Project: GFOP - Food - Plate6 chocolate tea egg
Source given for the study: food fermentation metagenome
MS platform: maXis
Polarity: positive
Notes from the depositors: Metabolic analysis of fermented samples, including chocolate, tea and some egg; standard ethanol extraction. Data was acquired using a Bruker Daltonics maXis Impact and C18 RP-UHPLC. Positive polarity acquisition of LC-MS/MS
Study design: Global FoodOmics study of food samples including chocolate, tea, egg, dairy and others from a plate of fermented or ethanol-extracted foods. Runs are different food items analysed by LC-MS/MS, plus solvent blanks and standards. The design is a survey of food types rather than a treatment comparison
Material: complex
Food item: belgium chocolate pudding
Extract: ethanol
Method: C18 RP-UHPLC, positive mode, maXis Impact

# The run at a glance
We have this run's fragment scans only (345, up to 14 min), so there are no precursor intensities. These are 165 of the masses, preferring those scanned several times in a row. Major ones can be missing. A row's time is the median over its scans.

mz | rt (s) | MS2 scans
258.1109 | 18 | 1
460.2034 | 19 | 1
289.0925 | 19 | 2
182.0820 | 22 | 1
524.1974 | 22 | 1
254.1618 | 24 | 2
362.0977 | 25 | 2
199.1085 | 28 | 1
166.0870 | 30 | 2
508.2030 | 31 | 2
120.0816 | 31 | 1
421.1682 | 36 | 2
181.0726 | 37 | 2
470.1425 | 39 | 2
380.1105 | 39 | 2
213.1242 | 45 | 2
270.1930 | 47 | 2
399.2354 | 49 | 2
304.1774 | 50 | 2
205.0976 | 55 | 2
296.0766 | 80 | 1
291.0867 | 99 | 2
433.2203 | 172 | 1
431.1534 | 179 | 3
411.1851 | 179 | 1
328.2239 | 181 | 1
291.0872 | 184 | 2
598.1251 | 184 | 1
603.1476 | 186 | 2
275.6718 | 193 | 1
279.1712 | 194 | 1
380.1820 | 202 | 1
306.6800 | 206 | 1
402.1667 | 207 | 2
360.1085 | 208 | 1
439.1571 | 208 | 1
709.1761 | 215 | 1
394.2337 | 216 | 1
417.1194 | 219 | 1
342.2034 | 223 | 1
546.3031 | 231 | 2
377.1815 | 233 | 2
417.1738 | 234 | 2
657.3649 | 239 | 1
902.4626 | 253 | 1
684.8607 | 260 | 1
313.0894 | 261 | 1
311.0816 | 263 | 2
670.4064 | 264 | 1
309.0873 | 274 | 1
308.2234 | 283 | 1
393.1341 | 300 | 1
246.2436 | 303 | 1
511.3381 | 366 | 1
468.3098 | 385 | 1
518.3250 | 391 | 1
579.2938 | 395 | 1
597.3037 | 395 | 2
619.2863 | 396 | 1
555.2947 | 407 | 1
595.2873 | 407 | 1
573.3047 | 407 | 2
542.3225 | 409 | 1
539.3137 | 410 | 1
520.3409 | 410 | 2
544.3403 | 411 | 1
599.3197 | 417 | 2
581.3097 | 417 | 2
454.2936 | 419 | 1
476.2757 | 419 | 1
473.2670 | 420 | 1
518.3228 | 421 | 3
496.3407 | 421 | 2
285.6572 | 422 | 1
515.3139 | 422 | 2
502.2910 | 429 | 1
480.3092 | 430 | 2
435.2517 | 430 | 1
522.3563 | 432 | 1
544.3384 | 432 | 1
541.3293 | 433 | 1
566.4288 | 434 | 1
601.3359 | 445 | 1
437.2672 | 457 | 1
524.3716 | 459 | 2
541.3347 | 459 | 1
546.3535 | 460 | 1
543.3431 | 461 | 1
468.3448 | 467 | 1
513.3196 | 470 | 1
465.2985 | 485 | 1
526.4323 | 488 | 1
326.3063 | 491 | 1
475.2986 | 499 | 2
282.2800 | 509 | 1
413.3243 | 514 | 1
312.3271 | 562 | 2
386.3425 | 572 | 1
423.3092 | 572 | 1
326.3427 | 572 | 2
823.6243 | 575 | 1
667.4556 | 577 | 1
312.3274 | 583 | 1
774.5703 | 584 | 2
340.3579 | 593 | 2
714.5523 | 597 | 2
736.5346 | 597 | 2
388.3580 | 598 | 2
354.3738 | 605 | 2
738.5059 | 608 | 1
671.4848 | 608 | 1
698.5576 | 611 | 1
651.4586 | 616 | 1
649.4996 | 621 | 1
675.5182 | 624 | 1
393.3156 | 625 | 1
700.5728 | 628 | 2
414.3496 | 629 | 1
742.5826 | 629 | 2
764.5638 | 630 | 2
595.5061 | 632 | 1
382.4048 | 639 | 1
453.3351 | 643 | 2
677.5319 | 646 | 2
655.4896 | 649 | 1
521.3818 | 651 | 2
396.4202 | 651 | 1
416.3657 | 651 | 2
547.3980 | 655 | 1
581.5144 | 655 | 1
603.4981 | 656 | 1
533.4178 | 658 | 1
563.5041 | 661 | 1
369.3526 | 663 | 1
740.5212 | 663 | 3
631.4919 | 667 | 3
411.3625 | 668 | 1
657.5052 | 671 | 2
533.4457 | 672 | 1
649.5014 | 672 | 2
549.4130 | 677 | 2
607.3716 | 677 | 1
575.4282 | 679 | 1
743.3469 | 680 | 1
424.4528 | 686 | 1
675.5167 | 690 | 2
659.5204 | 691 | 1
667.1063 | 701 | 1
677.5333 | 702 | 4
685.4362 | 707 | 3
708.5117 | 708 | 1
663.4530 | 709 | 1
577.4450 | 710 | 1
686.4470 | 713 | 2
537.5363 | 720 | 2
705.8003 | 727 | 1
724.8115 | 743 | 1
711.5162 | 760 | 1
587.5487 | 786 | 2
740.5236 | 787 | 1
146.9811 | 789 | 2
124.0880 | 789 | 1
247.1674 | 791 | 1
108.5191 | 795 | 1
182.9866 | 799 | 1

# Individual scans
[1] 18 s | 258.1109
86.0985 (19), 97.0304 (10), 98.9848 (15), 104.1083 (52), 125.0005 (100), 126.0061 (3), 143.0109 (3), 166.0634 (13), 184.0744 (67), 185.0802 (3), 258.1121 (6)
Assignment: Putatively Glycero-3-phosphocholine (C8H20NO6P, [M+H]+): C[N+](C)(C)CCOP(=O)([O-])OCC(O)CO. Belongs to Lipids and lipid-like molecules > Glycerophospholipids.
Peak assignments: 258.1121 C8H21NO6P+ (precursor) | 184.0744 C5H15NO4P+ phosphocholine head group | 166.0634 C5H13NO3P+ from *P(=O)([O-])OCC[N+](C)(C)C | 125.0005 C2H6O4P+ | 104.1083 C5H14NO+ choline | 98.9848 H4O4P+

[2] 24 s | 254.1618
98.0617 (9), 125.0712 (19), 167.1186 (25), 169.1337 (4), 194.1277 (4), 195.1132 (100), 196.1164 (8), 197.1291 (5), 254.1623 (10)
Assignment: [M+H]+ of C11H19N5O2; a weak lead is Verpacamide A, NC(N)=NCCCC1NC(=O)C2CCCN2C1=O or something close to it. Class: Carboxylic acids and derivatives.
Peak assignments: 254.1623 C11H20N5O2+ (precursor) | 197.1291 C10H17N2O2+ (loss of CH3N3) | 195.1132 C10H15N2O2+ (loss of CH5N3) | 167.1186 C9H15N2O+ (loss of C2H5N3O) | 125.0712 C6H9N2O+

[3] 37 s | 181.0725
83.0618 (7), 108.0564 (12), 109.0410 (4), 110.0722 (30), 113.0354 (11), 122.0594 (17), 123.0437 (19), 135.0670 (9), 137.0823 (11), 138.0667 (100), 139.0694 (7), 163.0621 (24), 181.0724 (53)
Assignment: Putatively Theobromine (C7H8N4O2, [M+H]+): Cn1cnc2c1c(=O)[nH]c(=O)n2C. (Organoheterocyclic compounds > Imidazopyrimidines).
Peak assignments: 181.0724 C7H9N4O2+ (precursor) | 163.0621 C7H7N4O+ (loss of H2O) | 138.0667 C6H8N3O+ (loss of HNCO) | 137.0823 C6H9N4+ (loss of CO2) | 135.0670 C6H7N4+ (loss of CH2O2) | 123.0437 C5H5N3O+• | 122.0594 C5H6N4+• | 113.0354 C4H5N2O2+ (loss of C3H4N2) | 110.0722 C5H8N3+ (loss of C2HNO2) | 109.0410 C5H5N2O+ (loss of C2H4N2O) | 108.0564 C5H6N3+ (loss of C2H3NO2) | 83.0618 C4H7N2+ (loss of C3H2N2O2)

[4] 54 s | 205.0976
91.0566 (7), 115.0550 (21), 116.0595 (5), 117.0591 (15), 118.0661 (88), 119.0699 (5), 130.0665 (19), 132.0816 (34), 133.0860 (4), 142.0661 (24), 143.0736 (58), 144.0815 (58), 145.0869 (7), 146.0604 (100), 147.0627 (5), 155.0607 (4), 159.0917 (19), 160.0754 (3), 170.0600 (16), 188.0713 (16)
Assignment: Neutral formula C11H12N2O2 ([M+H]+); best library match Tryptophan, SMILES NC(Cc1c[nH]c2ccccc12)C(=O)O. Stereochemistry is not determined. Compound class: Organoheterocyclic compounds / Indoles and derivatives.
Peak assignments: 188.0713 C11H10NO2+ (loss of NH3) | 159.0917 C10H11N2+ tryptophan immonium | 146.0604 C9H8NO+ (loss of C2H5NO) | 144.0815 C10H10N+ (loss of CH3NO2) | 143.0736 C10H9N+• | 142.0661 C10H8N+ (loss of CH5NO2) | 132.0816 C9H10N+ from *Cc1c[nH]c2ccccc12 | 130.0665 C9H8N+ indolylmethyl (quinolinium) | 118.0661 C8H8N+ from *c1c[nH]c2ccccc12 | 115.0550 C9H7+ (loss of C2H6N2O2)

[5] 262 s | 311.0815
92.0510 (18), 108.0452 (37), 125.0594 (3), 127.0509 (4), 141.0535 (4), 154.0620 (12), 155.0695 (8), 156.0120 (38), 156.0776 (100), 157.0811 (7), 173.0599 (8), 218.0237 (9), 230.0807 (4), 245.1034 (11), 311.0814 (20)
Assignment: Likely Sulfadimethoxine, COc1cc(NS(=O)(=O)c2ccc(N)cc2)nc(OC)n1 (C12H14N4O4S, [M+H]+). Class: Benzene and substituted derivatives.
Peak assignments: 311.0814 C12H15N4O4S+ (precursor) | 245.1034 C12H13N4O2+ (loss of H2O2S) | 218.0237 C6H8N3O4S+ from *S(=O)(=O)Nc1cc(OC)nc(OC)n1 | 156.0776 C6H10N3O2+ from *Nc1cc(OC)nc(OC)n1 | 156.0120 C6H6NO2S+ from *S(=O)(=O)c1ccc(N)cc1 | 154.0620 C6H8N3O2+ from *Nc1cc(OC)nc(OC)n1 | 108.0452 C6H6NO+ | 92.0510 C6H6N+ from *c1ccc(N)cc1
Ranked candidates for C12H14N4O4S [M+H]+: Sulfadimethoxine, COc1cc(NS(=O)(=O)c2ccc(N)cc2)nc(OC)n1, p=79% | sulphamoprine, COc1cc(OC)nc(NS(=O)(=O)c2ccc(N)cc2)n1, p=9% | Sulfadoxine, COc1ncnc(NS(=O)(=O)c2ccc(N)cc2)c1OC, p=5% | other, p=7%

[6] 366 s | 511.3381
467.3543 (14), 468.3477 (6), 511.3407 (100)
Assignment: [M+Na]+ of C30H48O5; a weak lead is Asiatic Acid, CC1CCC2(C(=O)O)CCC3(C)C(=CCC4C5(C)CC(O)C(O)C(C)(CO)C5CCC43C)C2C1C or something close to it. Class: Prenol lipids.
Peak assignments: 511.3407 C30H48NaO5+ (precursor) | 467.3543 C29H48NaO3+ (loss of CO2)
Ranked candidates for C30H48O5 [M+Na]+: Asiatic Acid, CC1CCC2(C(=O)O)CCC3(C)C(=CCC4C5(C)CC(O)C(O)C(C)(CO)C5CCC43C)C2C1C, p=48% | bayogenin, CC1(C)CCC2(C(=O)O)CCC3(C)C(=CCC4C5(C)CC(O)C(O)C(C)(CO)C5CCC43C)C2C1, p=17% | euscaphic acid, CC1CCC2(C(=O)O)CCC3(C)C(=CCC4C5(C)CC(O)C(O)C(C)(C)C5CCC43C)C2C1(C)O, p=10% | uncaric acid, CC1CCC2(C(=O)O)CCC3(C)C(=CCC4C5(C)CCC(O)C(C)(C)C5C(O)CC43C)C2C1(C)O, p=10% | arjunic acid, CC1(C)CCC2(C(=O)O)CCC3(C)C(=CCC4C5(C)CC(O)C(O)C(C)(C)C5CCC43C)C2C1O, p=3% | other, p=12%

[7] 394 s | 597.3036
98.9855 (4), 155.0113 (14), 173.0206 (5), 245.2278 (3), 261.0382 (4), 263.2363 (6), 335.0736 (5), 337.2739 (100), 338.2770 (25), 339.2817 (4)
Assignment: Tentatively the lipid LPI 18:2 (C27H49O12P, [M+H]+).
Peak assignments: 337.2739 C21H37O3+ | 155.0113 C3H8O5P+ | 98.9855 H4O4P+

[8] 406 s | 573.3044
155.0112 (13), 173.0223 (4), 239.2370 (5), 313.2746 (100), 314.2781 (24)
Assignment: Likely the lipid LPI 16:0 (C25H49O12P, [M+H]+).
Peak assignments: 313.2746 C19H37O3+ | 155.0112 C3H8O5P+

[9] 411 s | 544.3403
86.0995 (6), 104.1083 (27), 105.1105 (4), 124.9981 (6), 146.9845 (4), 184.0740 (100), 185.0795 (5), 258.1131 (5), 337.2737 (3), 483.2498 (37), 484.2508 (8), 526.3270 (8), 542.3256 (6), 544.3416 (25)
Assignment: Likely the lipid LPC 20:4 (C28H50NO7P, [M+H]+).
Peak assignments: 544.3416 C28H51NO7P+ (precursor) | 184.0740 C5H15NO4P+ | 146.9845 C4H4O4P+ | 104.1083 C5H14NO+

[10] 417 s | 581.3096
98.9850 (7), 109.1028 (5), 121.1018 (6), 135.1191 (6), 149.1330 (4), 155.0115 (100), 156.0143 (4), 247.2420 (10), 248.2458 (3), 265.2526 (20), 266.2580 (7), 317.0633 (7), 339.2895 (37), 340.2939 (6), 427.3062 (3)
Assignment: Tentatively the lipid LPI 18:1 (C27H51O12P, [M+H-H2O]+). Another ion of the same compound would help confirm this.
Peak assignments: 339.2895 C21H39O3+ | 155.0115 C3H8O5P+ | 149.1330 C11H17+ | 121.1018 C9H13+ | 109.1028 C8H13+ | 98.9850 H4O4P+

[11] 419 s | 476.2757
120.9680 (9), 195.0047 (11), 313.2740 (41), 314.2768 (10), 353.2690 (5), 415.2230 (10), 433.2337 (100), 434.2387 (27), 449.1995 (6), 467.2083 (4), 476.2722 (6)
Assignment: Level 3: C21H44NO7P | [M+Na]+ | LPE 16:0 or isomer. (lysophosphatidylethanolamine).
Peak assignments: 476.2722 C21H44NNaO7P+ (precursor) | 433.2337 C19H39NaO7P+ (loss of C2H5N) | 415.2230 C19H37NaO6P+ (loss of C2H7NO) | 353.2690 C19H38NaO4+ | 313.2740 C19H37O3+ | 195.0047 C3H9NaO6P+

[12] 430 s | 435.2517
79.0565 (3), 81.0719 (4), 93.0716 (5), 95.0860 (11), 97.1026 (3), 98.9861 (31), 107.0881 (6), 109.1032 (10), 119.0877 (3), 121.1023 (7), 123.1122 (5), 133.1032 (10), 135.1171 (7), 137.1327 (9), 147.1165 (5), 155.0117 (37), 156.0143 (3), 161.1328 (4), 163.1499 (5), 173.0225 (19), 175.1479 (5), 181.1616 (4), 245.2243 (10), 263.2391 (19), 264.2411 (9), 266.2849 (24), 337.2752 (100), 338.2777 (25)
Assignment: Tentatively the lipid LPA 18:2 (C21H39O7P, [M+H]+).
Peak assignments: 337.2752 C21H37O3+ (loss of H3PO4) | 263.2391 C18H31O+ | 173.0225 C3H10O6P+ | 163.1499 C12H19+ | 161.1328 C12H17+ | 155.0117 C3H8O5P+ | 137.1327 C10H17+ | 135.1171 C10H15+ | 121.1023 C9H13+ | 95.0860 C7H11+

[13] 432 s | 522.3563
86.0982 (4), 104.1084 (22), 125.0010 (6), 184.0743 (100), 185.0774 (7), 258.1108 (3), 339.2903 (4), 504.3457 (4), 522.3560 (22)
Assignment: lysophosphatidylcholine; LPC 18:1; C26H52NO7P; [M+H]+.
Peak assignments: 522.3560 C26H53NO7P+ (precursor) | 504.3457 C26H51NO6P+ (loss of H2O) | 339.2903 C21H39O3+ | 184.0743 C5H15NO4P+ | 125.0010 C2H6O4P+ | 104.1084 C5H14NO+

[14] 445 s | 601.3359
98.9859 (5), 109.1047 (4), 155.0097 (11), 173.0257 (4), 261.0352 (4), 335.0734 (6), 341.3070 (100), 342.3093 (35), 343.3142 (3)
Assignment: Tentatively the lipid LPI 18:0 (C27H53O12P, [M+H]+). This scan alone may not settle the call.
Peak assignments: 341.3070 C21H41O3+

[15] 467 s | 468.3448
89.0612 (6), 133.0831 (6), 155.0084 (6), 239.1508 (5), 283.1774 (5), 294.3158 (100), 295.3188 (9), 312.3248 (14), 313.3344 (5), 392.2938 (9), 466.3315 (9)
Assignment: Likely the lipid LPE O-18:0 (C23H50NO6P, [M+H]+).
Peak assignments: 392.2938 C20H43NO4P+ (loss of C3H8O2) | 294.3158 C20H40N+

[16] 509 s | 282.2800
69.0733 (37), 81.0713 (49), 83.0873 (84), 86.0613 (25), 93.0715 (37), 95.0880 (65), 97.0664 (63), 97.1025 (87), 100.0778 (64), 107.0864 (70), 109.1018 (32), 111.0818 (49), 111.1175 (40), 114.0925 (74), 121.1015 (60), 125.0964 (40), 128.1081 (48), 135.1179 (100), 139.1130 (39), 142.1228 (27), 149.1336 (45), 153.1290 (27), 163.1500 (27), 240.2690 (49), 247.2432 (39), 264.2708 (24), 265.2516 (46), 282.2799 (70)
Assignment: Tentatively the lipid FA 18:1 amide (C18H35NO, [M+H]+).
Peak assignments: 282.2799 C18H36NO+ (precursor) | 264.2708 C18H34N+ (loss of H2O) | 247.2432 C18H31+ (loss of H2O + NH3) | 240.2690 C16H34N+ (loss of C2H2O) | 153.1290 C10H17O+ | 149.1336 C11H17+ | 142.1228 C8H16NO+ | 139.1130 C9H15O+ | 135.1179 C10H15+ | 128.1081 C7H14NO+ | 125.0964 C8H13O+ | 121.1015 C9H13+ | 114.0925 C6H12NO+ | 111.1175 C8H15+ | 111.0818 C7H11O+ | 109.1018 C8H13+ | 107.0864 C8H11+ | 97.1025 C7H13+ | 86.0613 C4H8NO+ | 81.0713 C6H9+

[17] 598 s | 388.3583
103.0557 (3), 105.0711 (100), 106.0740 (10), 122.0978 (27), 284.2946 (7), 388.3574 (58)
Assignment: [M+H]+ of C26H45NO; a weak lead is N-(2-phenylethyl)octadecanamide, CCCCCCCCCCCCCCCCCC(=O)NCCc1ccccc1 or something close to it. The candidate was generated in silico. Class: Fatty Acyls.
Peak assignments: 388.3574 C26H46NO+ (precursor) | 122.0978 C8H12N+ | 105.0711 C8H9+

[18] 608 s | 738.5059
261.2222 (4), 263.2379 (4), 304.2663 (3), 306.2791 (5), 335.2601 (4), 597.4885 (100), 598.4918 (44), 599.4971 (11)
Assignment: Lipid: PE 36:5 (C41H72NO8P, [M+H]+). Only the total of carbons and double bonds is known.
Peak assignments: 335.2601 C21H35O3+ | 261.2222 C18H29O+

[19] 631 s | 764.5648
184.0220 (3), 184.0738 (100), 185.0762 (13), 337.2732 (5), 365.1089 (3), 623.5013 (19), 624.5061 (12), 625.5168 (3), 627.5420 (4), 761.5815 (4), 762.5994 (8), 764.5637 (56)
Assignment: [M+H]+ of PC O-36:6, C44H78NO7P (rule-based lipid annotation).
Peak assignments: 764.5637 C44H79NO7P+ (precursor) | 184.0738 C5H15NO4P+

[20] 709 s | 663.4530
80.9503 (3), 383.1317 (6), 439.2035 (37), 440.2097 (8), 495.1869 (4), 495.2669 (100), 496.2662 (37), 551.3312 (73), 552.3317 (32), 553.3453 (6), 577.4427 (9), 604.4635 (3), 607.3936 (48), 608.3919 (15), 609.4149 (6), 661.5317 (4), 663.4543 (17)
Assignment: [M+H]+ of Tris(2,4-di-tert-butylphenyl)phosphate (C42H63O4P); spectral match. CC(C)(C)c1ccc(OP(=O)(Oc2ccc(C(C)(C)C)cc2C(C)(C)C)Oc2ccc(C(C)(C)C)cc2C(C)(C)C)c(C(C)(C)C)c1. Class: Organic acids and derivatives / Organic phosphoric acids and derivatives.
Peak assignments: 663.4543 C42H64O4P+ (precursor) | 607.3936 C38H56O4P+ (loss of C4H8) | 551.3312 C34H48O4P+ | 495.2669 C30H40O4P+ | 439.2035 C26H32O4P+

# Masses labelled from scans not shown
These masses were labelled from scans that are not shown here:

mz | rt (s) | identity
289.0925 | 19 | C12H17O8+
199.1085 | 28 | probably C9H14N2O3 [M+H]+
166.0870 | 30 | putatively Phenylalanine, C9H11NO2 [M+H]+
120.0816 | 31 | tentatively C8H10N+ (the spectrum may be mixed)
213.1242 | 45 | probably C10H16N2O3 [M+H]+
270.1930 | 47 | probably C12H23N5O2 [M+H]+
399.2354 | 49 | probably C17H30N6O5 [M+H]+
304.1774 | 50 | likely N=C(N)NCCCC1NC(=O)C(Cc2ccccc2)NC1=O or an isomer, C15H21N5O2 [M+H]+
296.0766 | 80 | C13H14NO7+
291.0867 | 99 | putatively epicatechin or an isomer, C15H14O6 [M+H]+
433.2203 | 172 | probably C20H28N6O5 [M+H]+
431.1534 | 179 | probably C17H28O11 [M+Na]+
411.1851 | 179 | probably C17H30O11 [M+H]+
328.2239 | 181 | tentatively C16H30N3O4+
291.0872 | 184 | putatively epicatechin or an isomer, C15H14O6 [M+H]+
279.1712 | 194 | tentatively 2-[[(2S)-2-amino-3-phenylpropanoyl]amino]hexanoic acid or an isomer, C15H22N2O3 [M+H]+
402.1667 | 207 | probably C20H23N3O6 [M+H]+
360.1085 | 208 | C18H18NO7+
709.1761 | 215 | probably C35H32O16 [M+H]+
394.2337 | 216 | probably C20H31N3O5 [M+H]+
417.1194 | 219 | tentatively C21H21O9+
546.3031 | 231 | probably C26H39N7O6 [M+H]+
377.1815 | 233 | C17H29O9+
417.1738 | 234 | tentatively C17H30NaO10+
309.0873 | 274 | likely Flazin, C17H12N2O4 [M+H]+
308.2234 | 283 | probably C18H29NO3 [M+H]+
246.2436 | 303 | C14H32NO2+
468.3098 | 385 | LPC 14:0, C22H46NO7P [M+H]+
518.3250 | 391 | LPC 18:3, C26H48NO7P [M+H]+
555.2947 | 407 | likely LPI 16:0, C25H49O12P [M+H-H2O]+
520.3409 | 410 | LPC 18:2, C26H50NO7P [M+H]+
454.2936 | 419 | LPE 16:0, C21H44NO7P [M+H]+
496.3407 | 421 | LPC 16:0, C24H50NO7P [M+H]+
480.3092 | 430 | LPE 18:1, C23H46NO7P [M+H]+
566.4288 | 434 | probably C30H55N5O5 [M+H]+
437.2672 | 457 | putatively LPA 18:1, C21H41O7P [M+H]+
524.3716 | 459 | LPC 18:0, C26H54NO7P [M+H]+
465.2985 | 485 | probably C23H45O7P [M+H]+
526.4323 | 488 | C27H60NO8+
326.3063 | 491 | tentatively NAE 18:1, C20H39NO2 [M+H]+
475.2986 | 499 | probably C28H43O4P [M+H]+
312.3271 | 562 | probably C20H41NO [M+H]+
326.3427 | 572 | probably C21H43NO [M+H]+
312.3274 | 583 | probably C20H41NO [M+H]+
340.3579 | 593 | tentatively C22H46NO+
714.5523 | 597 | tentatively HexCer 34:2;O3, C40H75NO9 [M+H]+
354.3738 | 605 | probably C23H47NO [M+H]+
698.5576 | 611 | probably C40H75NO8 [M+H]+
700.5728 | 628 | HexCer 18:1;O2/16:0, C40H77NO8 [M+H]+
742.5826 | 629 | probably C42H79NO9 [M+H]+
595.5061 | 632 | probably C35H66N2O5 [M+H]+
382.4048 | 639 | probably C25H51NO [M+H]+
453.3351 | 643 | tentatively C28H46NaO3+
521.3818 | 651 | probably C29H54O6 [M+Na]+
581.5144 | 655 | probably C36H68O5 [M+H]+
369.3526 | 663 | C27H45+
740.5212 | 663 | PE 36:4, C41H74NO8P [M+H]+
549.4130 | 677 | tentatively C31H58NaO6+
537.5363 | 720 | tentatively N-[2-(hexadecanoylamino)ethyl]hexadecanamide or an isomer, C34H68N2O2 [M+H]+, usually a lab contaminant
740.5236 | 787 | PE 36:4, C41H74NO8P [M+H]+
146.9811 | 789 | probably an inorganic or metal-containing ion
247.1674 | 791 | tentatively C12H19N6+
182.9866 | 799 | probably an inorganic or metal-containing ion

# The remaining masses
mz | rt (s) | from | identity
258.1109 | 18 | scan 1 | putatively Glycero-3-phosphocholine, C8H20NO6P [M+H]+
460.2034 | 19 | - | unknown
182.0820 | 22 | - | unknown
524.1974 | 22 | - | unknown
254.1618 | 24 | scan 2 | tentatively Verpacamide A or an isomer, C11H19N5O2 [M+H]+
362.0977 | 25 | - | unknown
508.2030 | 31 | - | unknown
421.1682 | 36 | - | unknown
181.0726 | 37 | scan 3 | putatively Theobromine, C7H8N4O2 [M+H]+
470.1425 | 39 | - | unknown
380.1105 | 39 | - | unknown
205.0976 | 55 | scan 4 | putatively Tryptophan, C11H12N2O2 [M+H]+
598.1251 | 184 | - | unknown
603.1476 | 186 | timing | probably [2M+Na]+ of the molecule that gives 291.0872 (putatively epicatechin or an isomer)
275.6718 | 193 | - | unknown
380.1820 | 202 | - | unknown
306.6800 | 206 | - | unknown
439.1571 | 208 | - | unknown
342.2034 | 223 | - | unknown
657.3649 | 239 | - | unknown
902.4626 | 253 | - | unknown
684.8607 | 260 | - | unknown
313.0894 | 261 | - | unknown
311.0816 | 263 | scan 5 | likely Sulfadimethoxine, C12H14N4O4S [M+H]+, often an added standard
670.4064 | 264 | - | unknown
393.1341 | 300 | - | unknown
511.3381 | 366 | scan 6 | tentatively Asiatic Acid or an isomer, C30H48O5 [M+Na]+
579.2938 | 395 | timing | probably [M+H-H2O]+ of the molecule that gives 597.3037 (tentatively LPI 18:2)
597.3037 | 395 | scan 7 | tentatively LPI 18:2, C27H49O12P [M+H]+
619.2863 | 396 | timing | probably [M+Na]+ of the molecule that gives 597.3037 (tentatively LPI 18:2)
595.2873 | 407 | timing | probably [M+Na]+ of the molecule that gives 573.3047 (likely LPI 16:0)
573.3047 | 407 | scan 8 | likely LPI 16:0, C25H49O12P [M+H]+
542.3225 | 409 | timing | probably [M+Na]+ of the molecule that gives 520.3409 (LPC 18:2)
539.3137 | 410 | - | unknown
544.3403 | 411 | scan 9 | likely LPC 20:4, C28H50NO7P [M+H]+
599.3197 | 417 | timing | probably [M+H]+ of the molecule that gives 581.3097 (tentatively LPI 18:1)
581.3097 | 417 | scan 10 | tentatively LPI 18:1, C27H51O12P [M+H-H2O]+
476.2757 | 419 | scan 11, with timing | probably [M+Na]+ of the molecule that gives 454.2936 (LPE 16:0)
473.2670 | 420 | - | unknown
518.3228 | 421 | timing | probably [M+Na]+ of the molecule that gives 496.3407 (LPC 16:0)
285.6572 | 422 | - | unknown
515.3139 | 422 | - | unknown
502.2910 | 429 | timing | probably [M+Na]+ of the molecule that gives 480.3092 (LPE 18:1)
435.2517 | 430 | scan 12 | tentatively LPA 18:2, C21H39O7P [M+H]+
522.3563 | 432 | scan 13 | LPC 18:1, C26H52NO7P [M+H]+
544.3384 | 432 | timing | probably [M+Na]+ of the molecule that gives 522.3563 (LPC 18:1)
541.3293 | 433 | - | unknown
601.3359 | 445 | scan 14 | tentatively LPI 18:0, C27H53O12P [M+H]+
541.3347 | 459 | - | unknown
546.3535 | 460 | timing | probably [M+Na]+ of the molecule that gives 524.3716 (LPC 18:0)
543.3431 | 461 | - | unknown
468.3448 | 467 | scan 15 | likely LPE O-18:0, C23H50NO6P [M+H]+
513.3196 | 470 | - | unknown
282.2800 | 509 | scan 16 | tentatively FA 18:1 amide, C18H35NO [M+H]+, usually a lab contaminant
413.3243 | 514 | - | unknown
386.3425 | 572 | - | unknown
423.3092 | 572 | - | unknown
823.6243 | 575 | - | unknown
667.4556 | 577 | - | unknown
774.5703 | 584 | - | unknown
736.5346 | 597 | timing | probably [M+Na]+ of the molecule that gives 714.5523 (tentatively HexCer 34:2;O3)
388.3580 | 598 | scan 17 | tentatively N-(2-phenylethyl)octadecanamide or an isomer, C26H45NO [M+H]+
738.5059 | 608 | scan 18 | PE 36:5, C41H72NO8P [M+H]+
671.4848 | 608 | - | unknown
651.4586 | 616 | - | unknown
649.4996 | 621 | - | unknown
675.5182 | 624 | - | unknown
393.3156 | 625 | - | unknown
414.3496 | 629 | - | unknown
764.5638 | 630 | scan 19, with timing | PC O-36:6, C44H78NO7P [M+H]+, though it may just be [M+Na]+ of the molecule that gives 742.5826 (C42H79NO9)
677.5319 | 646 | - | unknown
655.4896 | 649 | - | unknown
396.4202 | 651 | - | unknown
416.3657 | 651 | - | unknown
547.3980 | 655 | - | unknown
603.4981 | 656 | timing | probably [M+Na]+ of the molecule that gives 581.5144 (C36H68O5)
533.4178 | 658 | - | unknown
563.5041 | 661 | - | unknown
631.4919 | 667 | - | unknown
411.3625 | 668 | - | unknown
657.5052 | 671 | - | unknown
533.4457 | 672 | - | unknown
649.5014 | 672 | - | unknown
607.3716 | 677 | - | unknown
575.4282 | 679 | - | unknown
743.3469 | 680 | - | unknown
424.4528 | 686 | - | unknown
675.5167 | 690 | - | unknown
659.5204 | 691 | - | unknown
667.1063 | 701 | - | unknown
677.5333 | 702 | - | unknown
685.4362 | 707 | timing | probably [M+Na]+ of the molecule that gives 663.4530 (putatively Tris(2,4-di-tert-butylphenyl)phosphate), usually a lab contaminant
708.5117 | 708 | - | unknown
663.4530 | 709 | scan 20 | putatively Tris(2,4-di-tert-butylphenyl)phosphate, C42H63O4P [M+H]+, usually a lab contaminant
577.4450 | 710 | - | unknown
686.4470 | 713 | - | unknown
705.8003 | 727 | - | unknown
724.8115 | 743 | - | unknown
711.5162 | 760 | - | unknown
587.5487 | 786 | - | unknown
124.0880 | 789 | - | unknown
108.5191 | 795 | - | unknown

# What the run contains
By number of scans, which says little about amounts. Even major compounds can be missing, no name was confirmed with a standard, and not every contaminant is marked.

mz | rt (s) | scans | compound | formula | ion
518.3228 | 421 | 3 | LPC 16:0 | C24H50NO7P | probably [M+Na]+
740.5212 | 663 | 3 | PE 36:4 | C41H74NO8P | [M+H]+
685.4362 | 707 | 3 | putatively Tris(2,4-di-tert-butylphenyl)phosphate, usually a lab contaminant | C42H63O4P | probably [M+Na]+
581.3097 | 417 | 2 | tentatively LPI 18:1 | C27H51O12P | [M+H-H2O]+
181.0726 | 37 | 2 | putatively Theobromine | C7H8N4O2 | [M+H]+
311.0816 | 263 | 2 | likely Sulfadimethoxine, often an added standard | C12H14N4O4S | [M+H]+
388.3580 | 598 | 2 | tentatively N-(2-phenylethyl)octadecanamide or an isomer | C26H45NO | [M+H]+
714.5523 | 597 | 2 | tentatively HexCer 34:2;O3 | C40H75NO9 | [M+H]+
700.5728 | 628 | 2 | HexCer 18:1;O2/16:0 | C40H77NO8 | [M+H]+
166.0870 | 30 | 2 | putatively Phenylalanine | C9H11NO2 | [M+H]+
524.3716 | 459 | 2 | LPC 18:0 | C26H54NO7P | [M+H]+
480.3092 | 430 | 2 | LPE 18:1 | C23H46NO7P | [M+H]+
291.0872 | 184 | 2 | putatively epicatechin or an isomer | C15H14O6 | [M+H]+
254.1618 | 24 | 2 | tentatively Verpacamide A or an isomer | C11H19N5O2 | [M+H]+
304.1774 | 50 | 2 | likely N=C(N)NCCCC1NC(=O)C(Cc2ccccc2)NC1=O or an isomer | C15H21N5O2 | [M+H]+
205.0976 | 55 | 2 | putatively Tryptophan | C11H12N2O2 | [M+H]+
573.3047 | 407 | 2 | likely LPI 16:0 | C25H49O12P | [M+H]+
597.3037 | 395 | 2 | tentatively LPI 18:2 | C27H49O12P | [M+H]+
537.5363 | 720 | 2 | tentatively N-[2-(hexadecanoylamino)ethyl]hexadecanamide or an isomer, usually a lab contaminant | C34H68N2O2 | [M+H]+
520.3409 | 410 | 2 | LPC 18:2 | C26H50NO7P | [M+H]+
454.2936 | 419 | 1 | LPE 16:0 | C21H44NO7P | [M+H]+
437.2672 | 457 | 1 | putatively LPA 18:1 | C21H41O7P | [M+H]+
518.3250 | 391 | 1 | LPC 18:3 | C26H48NO7P | [M+H]+
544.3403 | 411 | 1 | likely LPC 20:4 | C28H50NO7P | [M+H]+
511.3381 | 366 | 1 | tentatively Asiatic Acid or an isomer | C30H48O5 | [M+Na]+
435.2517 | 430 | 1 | tentatively LPA 18:2 | C21H39O7P | [M+H]+
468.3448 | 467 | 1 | likely LPE O-18:0 | C23H50NO6P | [M+H]+
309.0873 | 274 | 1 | likely Flazin | C17H12N2O4 | [M+H]+
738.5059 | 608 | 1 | PE 36:5 | C41H72NO8P | [M+H]+
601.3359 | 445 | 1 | tentatively LPI 18:0 | C27H53O12P | [M+H]+
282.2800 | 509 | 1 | tentatively FA 18:1 amide, usually a lab contaminant | C18H35NO | [M+H]+
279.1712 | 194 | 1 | tentatively 2-[[(2S)-2-amino-3-phenylpropanoyl]amino]hexanoic acid or an isomer | C15H22N2O3 | [M+H]+
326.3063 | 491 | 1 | tentatively NAE 18:1 | C20H39NO2 | [M+H]+
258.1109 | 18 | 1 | putatively Glycero-3-phosphocholine | C8H20NO6P | [M+H]+
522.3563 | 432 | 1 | LPC 18:1 | C26H52NO7P | [M+H]+
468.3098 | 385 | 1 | LPC 14:0 | C22H46NO7P | [M+H]+